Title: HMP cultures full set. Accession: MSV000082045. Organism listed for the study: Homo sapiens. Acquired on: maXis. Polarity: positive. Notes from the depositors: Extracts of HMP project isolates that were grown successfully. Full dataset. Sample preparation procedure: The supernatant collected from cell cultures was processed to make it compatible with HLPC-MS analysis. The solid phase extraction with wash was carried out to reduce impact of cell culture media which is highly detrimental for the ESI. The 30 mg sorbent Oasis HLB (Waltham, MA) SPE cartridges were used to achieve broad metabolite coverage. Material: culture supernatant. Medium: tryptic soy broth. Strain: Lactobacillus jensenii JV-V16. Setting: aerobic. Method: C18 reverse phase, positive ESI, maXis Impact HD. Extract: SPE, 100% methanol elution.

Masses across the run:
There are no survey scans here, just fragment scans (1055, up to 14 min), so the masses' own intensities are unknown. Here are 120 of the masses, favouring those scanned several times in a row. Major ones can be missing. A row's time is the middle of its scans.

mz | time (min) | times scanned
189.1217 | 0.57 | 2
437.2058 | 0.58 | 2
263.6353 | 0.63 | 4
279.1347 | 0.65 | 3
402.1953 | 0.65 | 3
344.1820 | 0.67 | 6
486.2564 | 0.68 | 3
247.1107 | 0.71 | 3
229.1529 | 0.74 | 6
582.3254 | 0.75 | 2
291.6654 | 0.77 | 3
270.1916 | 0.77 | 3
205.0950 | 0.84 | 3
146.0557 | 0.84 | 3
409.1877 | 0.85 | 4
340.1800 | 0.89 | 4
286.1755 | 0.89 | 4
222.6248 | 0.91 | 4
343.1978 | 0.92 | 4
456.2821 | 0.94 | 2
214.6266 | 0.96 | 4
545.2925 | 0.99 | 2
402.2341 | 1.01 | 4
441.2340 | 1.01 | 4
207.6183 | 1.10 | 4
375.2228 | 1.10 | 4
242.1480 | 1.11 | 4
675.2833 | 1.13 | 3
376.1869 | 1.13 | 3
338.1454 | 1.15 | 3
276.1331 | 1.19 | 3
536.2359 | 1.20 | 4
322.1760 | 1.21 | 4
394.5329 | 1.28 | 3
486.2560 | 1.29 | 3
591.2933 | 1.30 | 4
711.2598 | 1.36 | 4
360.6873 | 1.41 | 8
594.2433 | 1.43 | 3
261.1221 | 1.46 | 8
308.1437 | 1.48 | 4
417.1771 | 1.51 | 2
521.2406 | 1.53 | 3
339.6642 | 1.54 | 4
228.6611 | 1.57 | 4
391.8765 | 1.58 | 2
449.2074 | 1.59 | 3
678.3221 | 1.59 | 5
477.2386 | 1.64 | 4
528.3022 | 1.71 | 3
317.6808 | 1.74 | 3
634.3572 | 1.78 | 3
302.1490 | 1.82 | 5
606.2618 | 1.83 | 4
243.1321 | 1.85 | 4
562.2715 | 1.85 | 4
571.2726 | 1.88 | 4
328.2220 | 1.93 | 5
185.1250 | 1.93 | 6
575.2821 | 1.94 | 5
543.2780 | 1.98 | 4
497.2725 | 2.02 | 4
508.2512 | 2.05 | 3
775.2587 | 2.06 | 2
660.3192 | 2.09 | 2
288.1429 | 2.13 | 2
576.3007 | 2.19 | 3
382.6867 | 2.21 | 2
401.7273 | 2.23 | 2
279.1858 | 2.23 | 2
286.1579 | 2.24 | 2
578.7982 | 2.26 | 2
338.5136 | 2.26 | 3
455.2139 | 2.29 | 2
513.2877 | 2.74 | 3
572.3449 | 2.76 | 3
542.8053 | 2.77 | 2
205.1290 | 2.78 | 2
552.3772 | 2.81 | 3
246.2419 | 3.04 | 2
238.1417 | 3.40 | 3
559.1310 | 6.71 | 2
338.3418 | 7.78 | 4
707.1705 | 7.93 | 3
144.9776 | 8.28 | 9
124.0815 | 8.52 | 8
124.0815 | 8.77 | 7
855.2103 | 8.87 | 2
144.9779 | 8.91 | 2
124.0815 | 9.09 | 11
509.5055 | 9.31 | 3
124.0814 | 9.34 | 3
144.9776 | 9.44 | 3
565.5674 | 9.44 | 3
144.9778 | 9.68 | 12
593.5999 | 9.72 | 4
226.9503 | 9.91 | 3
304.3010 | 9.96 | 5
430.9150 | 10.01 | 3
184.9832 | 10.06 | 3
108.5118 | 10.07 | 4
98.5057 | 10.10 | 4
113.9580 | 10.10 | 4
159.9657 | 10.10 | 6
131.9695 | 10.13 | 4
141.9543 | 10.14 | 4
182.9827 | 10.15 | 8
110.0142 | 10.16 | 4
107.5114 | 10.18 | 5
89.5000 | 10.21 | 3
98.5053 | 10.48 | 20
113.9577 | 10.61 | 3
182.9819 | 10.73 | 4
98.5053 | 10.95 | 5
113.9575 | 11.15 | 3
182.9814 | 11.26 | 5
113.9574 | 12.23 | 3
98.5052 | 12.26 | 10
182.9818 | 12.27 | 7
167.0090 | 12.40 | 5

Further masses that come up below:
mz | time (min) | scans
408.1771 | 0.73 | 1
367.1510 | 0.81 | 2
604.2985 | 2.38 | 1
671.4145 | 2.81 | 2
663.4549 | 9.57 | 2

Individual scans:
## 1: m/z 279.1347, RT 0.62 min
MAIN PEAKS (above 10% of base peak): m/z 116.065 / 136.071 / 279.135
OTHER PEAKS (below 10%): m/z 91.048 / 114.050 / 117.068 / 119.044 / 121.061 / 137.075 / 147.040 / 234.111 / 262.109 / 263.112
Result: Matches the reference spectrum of tyrosyl-proline. Formula C14H18N2O4, ion [M+H]+, structure NC(Cc1ccc(O)cc1)C(=O)N1CCCC1C(=O)O. No standard was run, so an isomer is possible.
Annotated peaks:
279.135 C14H19N2O4+ (precursor)
262.109 C14H16NO4+ (loss of NH3)
234.111 C13H16NO3+ (loss of CH3NO)
147.040 C4H7N2O4+ (loss of C10H12)
121.061 C3H9N2O3+ (loss of C11H10O)
119.044 C3H7N2O3+ (loss of C11H12O)

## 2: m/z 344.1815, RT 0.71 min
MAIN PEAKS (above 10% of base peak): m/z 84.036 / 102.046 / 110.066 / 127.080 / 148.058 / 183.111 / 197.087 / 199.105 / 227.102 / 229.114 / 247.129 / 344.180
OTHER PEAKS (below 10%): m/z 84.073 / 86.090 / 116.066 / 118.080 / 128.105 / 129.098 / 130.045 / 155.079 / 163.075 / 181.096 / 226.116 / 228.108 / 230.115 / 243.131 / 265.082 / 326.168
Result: Ion C15H26N3O6+, likely [M+H]+ of C15H25N3O6; structure open.

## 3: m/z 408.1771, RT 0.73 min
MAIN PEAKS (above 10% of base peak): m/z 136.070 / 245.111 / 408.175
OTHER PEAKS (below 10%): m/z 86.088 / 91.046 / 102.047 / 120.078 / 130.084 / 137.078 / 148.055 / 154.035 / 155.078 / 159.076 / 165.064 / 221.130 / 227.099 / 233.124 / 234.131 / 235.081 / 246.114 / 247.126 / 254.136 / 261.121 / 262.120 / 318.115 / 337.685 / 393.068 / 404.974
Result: Tentatively Tyr-Pro-Glu, NC(Cc1ccc(O)cc1)C(=O)N1CCCC1C(=O)NC(CCC(=O)O)C(=O)O or a related isomer (C19H25N3O7, [M+H]+).
Annotated peaks:
408.175 C19H26N3O7+ (precursor)
261.121 C14H17N2O3+ (loss of C5H9NO4)
245.111 C10H17N2O5+ (loss of C9H9NO2)
Possible structures for C19H25N3O7 [M+H]+ (probability):
Tyr-Pro-Glu, NC(Cc1ccc(O)cc1)C(=O)N1CCCC1C(=O)NC(CCC(=O)O)C(=O)O (0.43)
other (0.57)

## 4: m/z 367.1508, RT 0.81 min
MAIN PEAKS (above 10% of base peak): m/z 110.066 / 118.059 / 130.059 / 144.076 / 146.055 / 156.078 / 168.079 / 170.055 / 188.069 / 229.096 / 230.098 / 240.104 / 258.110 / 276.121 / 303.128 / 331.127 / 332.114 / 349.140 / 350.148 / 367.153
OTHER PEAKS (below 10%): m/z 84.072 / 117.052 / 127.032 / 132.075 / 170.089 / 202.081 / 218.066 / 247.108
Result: Likely 1-beta-D-Glucopyranosyl-L-tryptophan, NC(Cc1cn(C2OC(CO)C(O)C(O)C2O)c2ccccc12)C(=O)O or a close isomer (C17H22N2O7, [M+H]+).
Annotated peaks:
367.153 C17H23N2O7+ (precursor)
350.148 C17H22N2O6+•
349.140 C17H21N2O6+ (loss of H2O)
332.114 C17H18NO6+ (loss of H2O + NH3)
331.127 C17H19N2O5+ (loss of 2 H2O)
276.121 C15H18NO4+ (loss of C2H5NO3)
258.110 C15H16NO3+ (loss of C2H7NO4)
247.108 C13H15N2O3+ (loss of C4H8O4)
229.096 C13H13N2O2+ (loss of C4H10O5)
218.066 C8H12NO6+ (loss of C9H11NO)
188.069 C11H10NO2+ (loss of C6H13NO5)
168.079 C9H12O3+•

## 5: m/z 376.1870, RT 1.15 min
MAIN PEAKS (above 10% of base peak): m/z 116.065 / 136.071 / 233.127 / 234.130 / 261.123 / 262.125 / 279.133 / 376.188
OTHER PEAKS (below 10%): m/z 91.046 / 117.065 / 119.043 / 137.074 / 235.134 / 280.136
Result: Likely Pro-Tyr-Pro, O=C(NC(Cc1ccc(O)cc1)C(=O)N1CCCC1C(=O)O)C1CCCN1 or a close isomer (C19H25N3O5, [M+H]+).
Annotated peaks:
376.188 C19H26N3O5+ (precursor)
279.133 C14H19N2O4+ (loss of C5H7NO)
261.123 C14H17N2O3+ (loss of C5H9NO2)
233.127 C13H17N2O2+ (loss of C6H9NO3)
136.071 C3H10N3O3+

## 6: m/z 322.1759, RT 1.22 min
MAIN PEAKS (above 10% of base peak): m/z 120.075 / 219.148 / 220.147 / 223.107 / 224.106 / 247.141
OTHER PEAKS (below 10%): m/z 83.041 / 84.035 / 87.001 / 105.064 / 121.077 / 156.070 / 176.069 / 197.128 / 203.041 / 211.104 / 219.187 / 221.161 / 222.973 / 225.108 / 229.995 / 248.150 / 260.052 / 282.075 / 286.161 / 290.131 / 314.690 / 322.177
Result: Ion C16H24N3O4+, likely [M+H]+ of C16H23N3O4; structure open. A better scan would help confirm this.
Annotated peaks:
322.177 C16H24N3O4+ (precursor)
224.106 C15H14NO+
223.107 C11H15N2O3+ (loss of C5H9NO)
219.148 C13H19N2O+ (loss of C3H5NO3)
120.075 C3H10N3O2+
Possible structures for C16H23N3O4 [M+H]+ (probability):
Phe-Val-Gly, CC(C)C(NC(=O)C(N)Cc1ccccc1)C(=O)NCC(=O)O (0.12)
Val-Phe-Gly, CC(C)C(N)C(=O)NC(Cc1ccccc1)C(=O)NCC(=O)O (0.04)
Phe-Gly-Val, CC(C)C(NC(=O)CNC(=O)C(N)Cc1ccccc1)C(=O)O (0.03)
other (0.81)

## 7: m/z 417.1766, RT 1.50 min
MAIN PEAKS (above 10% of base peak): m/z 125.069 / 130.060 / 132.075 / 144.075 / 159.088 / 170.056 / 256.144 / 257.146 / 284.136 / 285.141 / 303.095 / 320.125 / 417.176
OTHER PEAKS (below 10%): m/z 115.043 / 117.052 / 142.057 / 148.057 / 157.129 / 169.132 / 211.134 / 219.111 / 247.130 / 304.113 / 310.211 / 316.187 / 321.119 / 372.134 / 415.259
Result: Likely O=C(O)CC(NC(=O)C(Cc1c[nH]c2ccccc12)NC(=O)C1CCCN1)C(=O)O or a close isomer (C20H24N4O6, [M+H]+).
Annotated peaks:
417.176 C20H25N4O6+ (precursor)
321.119 C14H17N4O5+ (loss of C6H8O)
303.095 C15H15N2O5+ (loss of C5H10N2O)
284.136 C13H20N2O5+•
256.144 C15H18N3O+ (loss of C5H7NO5)
247.130 C10H19N2O5+ (loss of C10H6N2O)
219.111 C12H15N2O2+ (loss of C8H10N2O4)
170.056 C6H8N3O3+
169.132 C9H17N2O+
159.088 C5H11N4O2+
130.060 C4H8N3O2+

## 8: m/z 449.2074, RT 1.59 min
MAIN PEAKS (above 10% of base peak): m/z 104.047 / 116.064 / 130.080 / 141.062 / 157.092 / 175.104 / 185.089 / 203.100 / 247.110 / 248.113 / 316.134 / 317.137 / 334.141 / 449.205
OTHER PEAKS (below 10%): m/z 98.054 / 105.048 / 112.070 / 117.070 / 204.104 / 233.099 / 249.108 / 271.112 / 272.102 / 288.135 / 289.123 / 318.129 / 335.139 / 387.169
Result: Tentatively CSCCC(NC(=O)C(NC(=O)C(N)C(C)O)C(C)O)C(=O)N1CCCC1C(=O)O or a related isomer (C18H32N4O7S, [M+H]+).
Annotated peaks:
449.205 C18H33N4O7S+ (precursor)
387.169 C16H27N4O5S+ (loss of C2H6O2)
318.129 C12H20N3O7+ (loss of C6H13NS)
289.123 C12H21N2O4S+ (loss of C6H12N2O3)
249.108 C9H17N2O6+
247.110 C10H19N2O3S+

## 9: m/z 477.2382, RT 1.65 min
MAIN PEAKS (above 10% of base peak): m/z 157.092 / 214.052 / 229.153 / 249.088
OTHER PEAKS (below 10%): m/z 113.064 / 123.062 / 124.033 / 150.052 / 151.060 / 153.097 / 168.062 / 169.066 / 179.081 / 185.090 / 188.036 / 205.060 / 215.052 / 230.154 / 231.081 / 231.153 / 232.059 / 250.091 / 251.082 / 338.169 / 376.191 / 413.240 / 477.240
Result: Ion C20H37N4O7S+, likely [M+H]+ of C20H36N4O7S; structure open.
Annotated peaks:
477.240 C20H37N4O7S+ (precursor)
229.153 C11H21N2O3+
214.052 C9H12NO3S+
168.062 C3H10N3O5+
151.060 C5H11O5+
Possible structures for C20H36N4O7S [M+H]+ (probability):
CCC(C)C(NC(=O)C1CCCN1C(=O)C(CCS(C)=O)NC(=O)C(N)C(C)O)C(=O)O (in silico) (0.08)
CC(C)CC(NC(=O)C1CCCN1C(=O)C(CCS(C)=O)NC(=O)C(N)C(C)O)C(=O)O (in silico) (0.03)
other (0.89)

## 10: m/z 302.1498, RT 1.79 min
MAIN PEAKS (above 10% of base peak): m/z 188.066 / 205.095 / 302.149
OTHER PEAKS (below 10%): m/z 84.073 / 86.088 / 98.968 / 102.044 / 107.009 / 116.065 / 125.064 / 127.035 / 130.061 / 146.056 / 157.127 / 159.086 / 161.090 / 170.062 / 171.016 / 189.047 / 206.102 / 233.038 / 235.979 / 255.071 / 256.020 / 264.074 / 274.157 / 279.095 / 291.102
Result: Ion C16H20N3O3+, likely [M+H]+ of C16H19N3O3; structure open.

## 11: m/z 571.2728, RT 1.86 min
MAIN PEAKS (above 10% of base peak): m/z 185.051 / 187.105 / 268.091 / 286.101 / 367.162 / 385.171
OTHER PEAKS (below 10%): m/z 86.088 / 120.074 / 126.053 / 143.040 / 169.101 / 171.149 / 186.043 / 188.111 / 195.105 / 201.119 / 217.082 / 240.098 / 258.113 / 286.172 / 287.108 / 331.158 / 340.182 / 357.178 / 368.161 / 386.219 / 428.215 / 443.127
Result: Ion C24H39N6O10+, likely [M+H]+ of C24H38N6O10; structure open.
Annotated peaks:
385.171 C16H25N4O7+ (loss of C8H14N2O3)
268.091 C11H14N3O5+

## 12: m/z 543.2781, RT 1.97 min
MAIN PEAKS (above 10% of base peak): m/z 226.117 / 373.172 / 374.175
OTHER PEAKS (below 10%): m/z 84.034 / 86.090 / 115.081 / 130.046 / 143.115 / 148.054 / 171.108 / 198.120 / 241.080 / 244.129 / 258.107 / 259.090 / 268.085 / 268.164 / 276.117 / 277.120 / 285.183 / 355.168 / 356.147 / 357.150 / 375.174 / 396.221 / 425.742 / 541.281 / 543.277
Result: Ion C23H39N6O9+, likely [M+H]+ of C23H38N6O9; structure open.
Annotated peaks:
543.277 C23H39N6O9+ (precursor)
356.147 C20H22NO5+
258.107 C10H16N3O5+
244.129 C10H18N3O4+
226.117 C10H16N3O3+
Possible structures for C23H38N6O9 [M+H]+ (probability):
CCC(C)C(NC(=O)CN)C(=O)N1CCCC1C(=O)NC(CCC(N)=O)C(=O)NC(CCC(=O)O)C(=O)O (in silico) (0.12)
CC(C)CC(NC(=O)CN)C(=O)N1CCCC1C(=O)NC(CCC(N)=O)C(=O)NC(CCC(=O)O)C(=O)O (in silico) (0.09)
other (0.79)

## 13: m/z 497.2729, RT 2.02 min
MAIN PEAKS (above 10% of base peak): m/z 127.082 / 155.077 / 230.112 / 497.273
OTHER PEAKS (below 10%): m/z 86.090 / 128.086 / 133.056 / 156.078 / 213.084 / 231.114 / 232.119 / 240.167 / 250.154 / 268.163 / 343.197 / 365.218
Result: Tentatively CCC(C)C(NC(=O)C1CCCN1C(=O)CN)C(=O)N1CCCC1C(=O)NC(CC(N)=O)C(=O)O or a related isomer (C22H36N6O7, [M+H]+).
Annotated peaks:
497.273 C22H37N6O7+ (precursor)
240.167 C7H22N5O4+
230.112 C9H16N3O4+

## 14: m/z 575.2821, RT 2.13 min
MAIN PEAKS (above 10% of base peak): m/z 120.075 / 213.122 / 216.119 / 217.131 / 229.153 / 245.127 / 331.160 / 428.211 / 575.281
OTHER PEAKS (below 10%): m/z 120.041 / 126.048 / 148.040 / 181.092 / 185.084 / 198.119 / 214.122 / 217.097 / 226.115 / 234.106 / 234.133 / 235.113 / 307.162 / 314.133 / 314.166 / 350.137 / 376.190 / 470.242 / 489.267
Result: Tentatively NC(=O)CCC(NC(=O)C1CCCN1C(=O)C1CCCN1C(=O)C(N)Cc1ccccc1)C(=O)NC(CO)C(=O)O or a related isomer (C27H38N6O8, [M+H]+).
Annotated peaks:
575.281 C27H39N6O8+ (precursor)
470.242 C24H32N5O5+ (loss of C3H7NO3)
428.211 C18H30N5O7+ (loss of C9H9NO)
376.190 C24H26NO3+ (loss of C3H13N5O5)
350.137 C21H20NO4+
331.160 C13H23N4O6+
314.133 C13H20N3O6+
245.127 C14H17N2O2+
235.113 C6H15N6O4+
229.153 C11H21N2O3+
217.097 C12H13N2O2+
214.122 C14H16NO+
213.122 C10H17N2O3+
185.084 C12H11NO+•
181.092 C4H13N4O4+
148.040 C8H6NO2+

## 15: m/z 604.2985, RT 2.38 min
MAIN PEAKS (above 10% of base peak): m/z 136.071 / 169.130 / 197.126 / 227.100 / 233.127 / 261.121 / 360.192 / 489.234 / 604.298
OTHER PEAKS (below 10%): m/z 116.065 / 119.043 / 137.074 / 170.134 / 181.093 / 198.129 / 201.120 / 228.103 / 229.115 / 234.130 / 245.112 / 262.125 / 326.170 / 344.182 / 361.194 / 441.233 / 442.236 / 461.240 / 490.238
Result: Likely beta-casochemotide-1, CC(C)C(NC(=O)C1CCCN1C(=O)C(N)Cc1ccc(O)cc1)C(=O)NC(CCC(=O)O)C(=O)N1CCCC1C(=O)O or a close isomer (C29H41N5O9, [M+H]+).
Annotated peaks:
604.298 C29H42N5O9+ (precursor)
489.234 C24H33N4O7+ (loss of C5H9NO2)
441.233 C20H33N4O7+ (loss of C9H9NO2)
326.170 C15H24N3O5+
261.121 C14H17N2O3+
245.112 C10H17N2O5+
229.115 C8H15N5O3+•
197.126 C8H15N5O+•
181.093 C4H13N4O4+
136.071 C3H10N3O3+

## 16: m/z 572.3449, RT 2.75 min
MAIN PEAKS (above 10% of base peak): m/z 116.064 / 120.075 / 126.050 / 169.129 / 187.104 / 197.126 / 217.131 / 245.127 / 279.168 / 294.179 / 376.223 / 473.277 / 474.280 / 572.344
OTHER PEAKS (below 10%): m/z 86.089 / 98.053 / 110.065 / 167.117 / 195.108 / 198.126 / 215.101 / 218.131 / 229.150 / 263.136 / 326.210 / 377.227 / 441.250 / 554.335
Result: Tentatively CC(C)CC(NC(=O)C(Cc1ccccc1)NC(=O)C1CCCN1C(=O)C1CCCN1C(=O)C(N)C(C)C)C(=O)O or a related isomer (C30H45N5O6, [M+H]+).
Annotated peaks:
572.344 C30H46N5O6+ (precursor)
554.335 C30H44N5O5+ (loss of H2O)
473.277 C25H37N4O5+ (loss of C5H9NO)
376.223 C20H30N3O4+ (loss of C10H16N2O2)
294.179 C15H24N3O3+
245.127 C14H17N2O2+
198.126 C14H16N+
197.126 C8H15N5O+•
195.108 C5H15N4O4+

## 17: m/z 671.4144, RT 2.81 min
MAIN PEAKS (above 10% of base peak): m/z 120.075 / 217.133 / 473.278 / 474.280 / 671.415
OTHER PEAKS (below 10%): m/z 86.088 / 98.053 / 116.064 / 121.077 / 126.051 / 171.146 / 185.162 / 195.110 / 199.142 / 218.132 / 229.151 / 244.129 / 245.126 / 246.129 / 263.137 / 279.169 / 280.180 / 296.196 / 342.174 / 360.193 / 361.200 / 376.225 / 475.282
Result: Tentatively CC(C)CC(NC(=O)C(Cc1ccccc1)NC(=O)C1CCCN1C(=O)C1CCCN1C(=O)C(NC(=O)C(N)C(C)C)C(C)C)C(=O)O or a related isomer (C35H54N6O7, [M+H]+).
Annotated peaks:
671.415 C35H55N6O7+ (precursor)
473.278 C25H37N4O5+ (loss of C10H18N2O2)
376.225 C25H30NO2+
279.169 C15H23N2O3+
263.137 C14H19N2O3+
217.133 C13H17N2O+

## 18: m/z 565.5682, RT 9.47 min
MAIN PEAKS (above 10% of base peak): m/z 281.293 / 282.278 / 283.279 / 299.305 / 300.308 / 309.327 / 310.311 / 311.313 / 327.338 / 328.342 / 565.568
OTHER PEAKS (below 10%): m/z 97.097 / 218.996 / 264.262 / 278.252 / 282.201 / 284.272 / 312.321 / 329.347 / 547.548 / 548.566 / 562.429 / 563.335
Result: Likely N-[2-(hexadecanoylamino)ethyl]octadecanamide, CCCCCCCCCCCCCCCCCC(=O)NCCNC(=O)CCCCCCCCCCCCCCC or a close isomer (C36H72N2O2, [M+H]+).
Annotated peaks:
565.568 C36H73N2O2+ (precursor)
327.338 C20H43N2O+
310.311 C20H40NO+
309.327 C20H41N2+
299.305 C18H39N2O+
282.278 C18H36NO+
281.293 C18H37N2+

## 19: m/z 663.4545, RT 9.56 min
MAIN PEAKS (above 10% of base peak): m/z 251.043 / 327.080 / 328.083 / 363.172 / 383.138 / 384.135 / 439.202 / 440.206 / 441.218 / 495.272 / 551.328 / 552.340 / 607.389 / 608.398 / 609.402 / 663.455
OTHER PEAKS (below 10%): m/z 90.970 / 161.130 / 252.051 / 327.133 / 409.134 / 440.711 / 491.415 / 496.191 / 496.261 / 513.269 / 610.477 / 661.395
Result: Tentatively Tris(2,4-di-tert-butylphenyl)phosphate, CC(C)(C)c1ccc(OP(=O)(Oc2ccc(C(C)(C)C)cc2C(C)(C)C)Oc2ccc(C(C)(C)C)cc2C(C)(C)C)c(C(C)(C)C)c1 or a related isomer (C42H63O4P, [M+H]+). A better scan would help confirm this.
Annotated peaks:
663.455 C42H64O4P+ (precursor)
609.402 C38H58O4P+ (loss of C4H6)
608.398 C38H57O4P+•
607.389 C38H56O4P+ (loss of C4H8)
551.328 C34H48O4P+ (loss of C8H16)
441.218 C26H34O4P+
439.202 C26H32O4P+
383.138 C22H24O4P+
Possible structures for C42H63O4P [M+H]+ (probability):
Tris(2,4-di-tert-butylphenyl)phosphate, CC(C)(C)c1ccc(OP(=O)(Oc2ccc(C(C)(C)C)cc2C(C)(C)C)Oc2ccc(C(C)(C)C)cc2C(C)(C)C)c(C(C)(C)C)c1 (0.45)
tris(2,4-dibutylphenyl) phosphate, CCCCc1ccc(OP(=O)(Oc2ccc(CCCC)cc2CCCC)Oc2ccc(CCCC)cc2CCCC)c(CCCC)c1 (0.04)
tris(3,4-ditert-butylphenyl) phosphate, CC(C)(C)c1ccc(OP(=O)(Oc2ccc(C(C)(C)C)c(C(C)(C)C)c2)Oc2ccc(C(C)(C)C)c(C(C)(C)C)c2)cc1C(C)(C)C (0.03)
other (0.48)

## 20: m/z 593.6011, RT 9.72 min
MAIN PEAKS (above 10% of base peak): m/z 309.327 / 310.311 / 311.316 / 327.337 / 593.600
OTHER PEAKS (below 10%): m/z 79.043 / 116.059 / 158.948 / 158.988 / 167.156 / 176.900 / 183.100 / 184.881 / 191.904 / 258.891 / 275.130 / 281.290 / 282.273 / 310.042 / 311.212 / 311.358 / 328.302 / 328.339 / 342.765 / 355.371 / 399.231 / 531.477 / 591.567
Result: Likely CCCCCCCCCCCCCCCCCC(=O)NCCNC(=O)CCCCCCCCCCCCCCCCC or a close isomer (C38H76N2O2, [M+H]+). Class: Fatty Acyls.
Annotated peaks:
593.600 C38H77N2O2+ (precursor)
327.337 C20H43N2O+
310.311 C20H40NO+
309.327 C20H41N2+

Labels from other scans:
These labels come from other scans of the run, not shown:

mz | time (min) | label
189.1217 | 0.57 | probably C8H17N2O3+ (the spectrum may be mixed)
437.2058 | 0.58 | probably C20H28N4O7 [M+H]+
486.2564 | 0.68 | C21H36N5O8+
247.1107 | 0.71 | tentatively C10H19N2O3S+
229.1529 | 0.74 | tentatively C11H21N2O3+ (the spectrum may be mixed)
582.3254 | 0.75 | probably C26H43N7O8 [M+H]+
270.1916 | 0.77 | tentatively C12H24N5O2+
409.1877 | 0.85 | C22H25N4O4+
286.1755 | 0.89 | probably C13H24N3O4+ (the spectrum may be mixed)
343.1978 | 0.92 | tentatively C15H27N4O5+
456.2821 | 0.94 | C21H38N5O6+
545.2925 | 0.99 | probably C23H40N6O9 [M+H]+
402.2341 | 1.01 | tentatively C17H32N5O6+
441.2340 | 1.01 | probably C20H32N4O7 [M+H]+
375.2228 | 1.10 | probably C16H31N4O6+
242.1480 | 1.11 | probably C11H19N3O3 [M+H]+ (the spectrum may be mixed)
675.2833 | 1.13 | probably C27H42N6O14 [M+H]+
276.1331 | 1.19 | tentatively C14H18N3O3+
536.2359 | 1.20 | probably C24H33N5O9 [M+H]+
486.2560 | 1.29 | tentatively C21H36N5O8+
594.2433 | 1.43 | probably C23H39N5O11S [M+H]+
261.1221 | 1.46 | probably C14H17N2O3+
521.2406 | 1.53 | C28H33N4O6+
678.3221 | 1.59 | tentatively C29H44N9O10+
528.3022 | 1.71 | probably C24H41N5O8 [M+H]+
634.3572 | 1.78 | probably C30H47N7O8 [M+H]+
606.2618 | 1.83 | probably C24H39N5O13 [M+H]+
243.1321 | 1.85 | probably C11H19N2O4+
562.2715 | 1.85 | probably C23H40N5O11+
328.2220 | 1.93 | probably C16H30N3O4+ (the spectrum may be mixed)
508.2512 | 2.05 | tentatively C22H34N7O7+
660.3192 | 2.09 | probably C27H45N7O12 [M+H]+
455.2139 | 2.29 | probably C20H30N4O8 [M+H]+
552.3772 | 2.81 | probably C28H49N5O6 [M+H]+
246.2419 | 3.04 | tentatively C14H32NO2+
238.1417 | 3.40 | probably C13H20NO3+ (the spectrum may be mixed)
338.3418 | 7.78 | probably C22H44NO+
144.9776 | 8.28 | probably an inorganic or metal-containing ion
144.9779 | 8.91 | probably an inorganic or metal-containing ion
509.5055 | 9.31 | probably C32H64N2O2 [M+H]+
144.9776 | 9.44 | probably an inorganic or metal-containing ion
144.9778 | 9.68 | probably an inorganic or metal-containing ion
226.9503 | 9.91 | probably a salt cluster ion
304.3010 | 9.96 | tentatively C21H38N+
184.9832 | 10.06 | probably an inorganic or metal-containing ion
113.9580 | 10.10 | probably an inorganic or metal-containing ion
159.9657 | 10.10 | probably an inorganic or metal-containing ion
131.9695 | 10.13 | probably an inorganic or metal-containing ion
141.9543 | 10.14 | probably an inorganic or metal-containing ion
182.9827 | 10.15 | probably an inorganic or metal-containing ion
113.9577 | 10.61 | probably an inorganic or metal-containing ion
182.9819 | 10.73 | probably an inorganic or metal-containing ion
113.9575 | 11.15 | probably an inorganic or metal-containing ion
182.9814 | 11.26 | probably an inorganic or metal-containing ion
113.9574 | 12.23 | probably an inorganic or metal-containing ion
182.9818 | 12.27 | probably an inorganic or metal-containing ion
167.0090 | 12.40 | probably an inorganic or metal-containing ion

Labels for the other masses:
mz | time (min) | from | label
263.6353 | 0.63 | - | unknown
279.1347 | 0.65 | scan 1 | putatively tyrosyl-proline, C14H18N2O4 [M+H]+
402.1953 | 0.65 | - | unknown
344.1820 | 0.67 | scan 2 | probably C15H25N3O6 [M+H]+
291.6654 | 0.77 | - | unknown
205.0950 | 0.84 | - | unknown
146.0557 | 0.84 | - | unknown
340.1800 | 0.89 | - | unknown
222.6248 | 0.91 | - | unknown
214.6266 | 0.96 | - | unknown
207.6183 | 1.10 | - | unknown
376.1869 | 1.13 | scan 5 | likely Pro-Tyr-Pro or an isomer, C19H25N3O5 [M+H]+
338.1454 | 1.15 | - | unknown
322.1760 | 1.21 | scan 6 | probably C16H23N3O4 [M+H]+
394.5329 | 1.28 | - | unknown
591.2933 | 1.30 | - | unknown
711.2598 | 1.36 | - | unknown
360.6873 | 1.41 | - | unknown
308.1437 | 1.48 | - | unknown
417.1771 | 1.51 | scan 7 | likely O=C(O)CC(NC(=O)C(Cc1c[nH]c2ccccc12)NC(=O)C1CCCN1)C(=O)O or an isomer, C20H24N4O6 [M+H]+
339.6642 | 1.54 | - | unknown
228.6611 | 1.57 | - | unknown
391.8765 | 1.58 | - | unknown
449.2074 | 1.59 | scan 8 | tentatively CSCCC(NC(=O)C(NC(=O)C(N)C(C)O)C(C)O)C(=O)N1CCCC1C(=O)O or an isomer, C18H32N4O7S [M+H]+
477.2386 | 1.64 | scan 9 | probably C20H36N4O7S [M+H]+
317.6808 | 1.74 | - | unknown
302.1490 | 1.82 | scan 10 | probably C16H19N3O3 [M+H]+
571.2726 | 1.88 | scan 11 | probably C24H38N6O10 [M+H]+
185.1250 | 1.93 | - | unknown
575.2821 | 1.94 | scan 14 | tentatively NC(=O)CCC(NC(=O)C1CCCN1C(=O)C1CCCN1C(=O)C(N)Cc1ccccc1)C(=O)NC(CO)C(=O)O or an isomer, C27H38N6O8 [M+H]+
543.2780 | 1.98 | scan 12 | probably C23H38N6O9 [M+H]+
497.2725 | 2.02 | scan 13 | tentatively CCC(C)C(NC(=O)C1CCCN1C(=O)CN)C(=O)N1CCCC1C(=O)NC(CC(N)=O)C(=O)O or an isomer, C22H36N6O7 [M+H]+
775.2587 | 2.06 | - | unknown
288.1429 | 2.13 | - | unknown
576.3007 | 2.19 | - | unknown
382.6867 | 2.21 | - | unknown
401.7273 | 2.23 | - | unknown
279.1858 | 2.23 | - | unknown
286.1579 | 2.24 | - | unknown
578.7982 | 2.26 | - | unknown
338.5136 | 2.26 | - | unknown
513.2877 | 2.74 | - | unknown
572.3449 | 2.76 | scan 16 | tentatively CC(C)CC(NC(=O)C(Cc1ccccc1)NC(=O)C1CCCN1C(=O)C1CCCN1C(=O)C(N)C(C)C)C(=O)O or an isomer, C30H45N5O6 [M+H]+
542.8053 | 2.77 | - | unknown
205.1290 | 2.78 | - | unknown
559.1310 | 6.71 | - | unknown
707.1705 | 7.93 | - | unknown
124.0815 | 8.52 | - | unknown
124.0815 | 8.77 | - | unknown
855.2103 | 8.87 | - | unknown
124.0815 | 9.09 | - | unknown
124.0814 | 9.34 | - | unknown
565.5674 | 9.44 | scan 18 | likely N-[2-(hexadecanoylamino)ethyl]octadecanamide or an isomer, C36H72N2O2 [M+H]+, usually a lab contaminant
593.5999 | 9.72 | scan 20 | likely CCCCCCCCCCCCCCCCCC(=O)NCCNC(=O)CCCCCCCCCCCCCCCCC or an isomer, C38H76N2O2 [M+H]+, usually a lab contaminant
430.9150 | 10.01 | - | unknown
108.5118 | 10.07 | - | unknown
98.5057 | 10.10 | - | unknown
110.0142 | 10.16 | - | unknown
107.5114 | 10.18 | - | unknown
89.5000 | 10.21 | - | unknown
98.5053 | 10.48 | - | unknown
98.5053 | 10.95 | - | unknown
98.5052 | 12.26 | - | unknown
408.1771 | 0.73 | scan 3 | tentatively Tyr-Pro-Glu or an isomer, C19H25N3O7 [M+H]+
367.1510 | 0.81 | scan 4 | likely 1-beta-D-Glucopyranosyl-L-tryptophan or an isomer, C17H22N2O7 [M+H]+
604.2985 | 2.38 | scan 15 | likely beta-casochemotide-1 or an isomer, C29H41N5O9 [M+H]+
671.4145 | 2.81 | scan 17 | tentatively CC(C)CC(NC(=O)C(Cc1ccccc1)NC(=O)C1CCCN1C(=O)C1CCCN1C(=O)C(NC(=O)C(N)C(C)C)C(C)C)C(=O)O or an isomer, C35H54N6O7 [M+H]+
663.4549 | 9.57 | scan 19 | tentatively Tris(2,4-di-tert-butylphenyl)phosphate or an isomer, C42H63O4P [M+H]+, usually a lab contaminant

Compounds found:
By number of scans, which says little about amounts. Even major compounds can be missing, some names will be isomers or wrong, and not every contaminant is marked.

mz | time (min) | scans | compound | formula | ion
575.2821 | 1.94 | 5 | tentatively NC(=O)CCC(NC(=O)C1CCCN1C(=O)C1CCCN1C(=O)C(N)Cc1ccccc1)C(=O)NC(CO)C(=O)O or an isomer | C27H38N6O8 | [M+H]+
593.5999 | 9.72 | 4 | likely CCCCCCCCCCCCCCCCCC(=O)NCCNC(=O)CCCCCCCCCCCCCCCCC or an isomer, usually a lab contaminant | C38H76N2O2 | [M+H]+
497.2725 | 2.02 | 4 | tentatively CCC(C)C(NC(=O)C1CCCN1C(=O)CN)C(=O)N1CCCC1C(=O)NC(CC(N)=O)C(=O)O or an isomer | C22H36N6O7 | [M+H]+
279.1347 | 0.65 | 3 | putatively tyrosyl-proline | C14H18N2O4 | [M+H]+
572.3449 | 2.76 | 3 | tentatively CC(C)CC(NC(=O)C(Cc1ccccc1)NC(=O)C1CCCN1C(=O)C1CCCN1C(=O)C(N)C(C)C)C(=O)O or an isomer | C30H45N5O6 | [M+H]+
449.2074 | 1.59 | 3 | tentatively CSCCC(NC(=O)C(NC(=O)C(N)C(C)O)C(C)O)C(=O)N1CCCC1C(=O)O or an isomer | C18H32N4O7S | [M+H]+
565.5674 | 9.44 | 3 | likely N-[2-(hexadecanoylamino)ethyl]octadecanamide or an isomer, usually a lab contaminant | C36H72N2O2 | [M+H]+
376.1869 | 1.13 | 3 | likely Pro-Tyr-Pro or an isomer | C19H25N3O5 | [M+H]+
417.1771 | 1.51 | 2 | likely O=C(O)CC(NC(=O)C(Cc1c[nH]c2ccccc12)NC(=O)C1CCCN1)C(=O)O or an isomer | C20H24N4O6 | [M+H]+
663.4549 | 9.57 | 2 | tentatively Tris(2,4-di-tert-butylphenyl)phosphate or an isomer, usually a lab contaminant | C42H63O4P | [M+H]+
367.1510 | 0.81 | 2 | likely 1-beta-D-Glucopyranosyl-L-tryptophan or an isomer | C17H22N2O7 | [M+H]+
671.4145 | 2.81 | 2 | tentatively CC(C)CC(NC(=O)C(Cc1ccccc1)NC(=O)C1CCCN1C(=O)C1CCCN1C(=O)C(NC(=O)C(N)C(C)C)C(C)C)C(=O)O or an isomer | C35H54N6O7 | [M+H]+
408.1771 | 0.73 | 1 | tentatively Tyr-Pro-Glu or an isomer | C19H25N3O7 | [M+H]+
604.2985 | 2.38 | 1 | likely beta-casochemotide-1 or an isomer | C29H41N5O9 | [M+H]+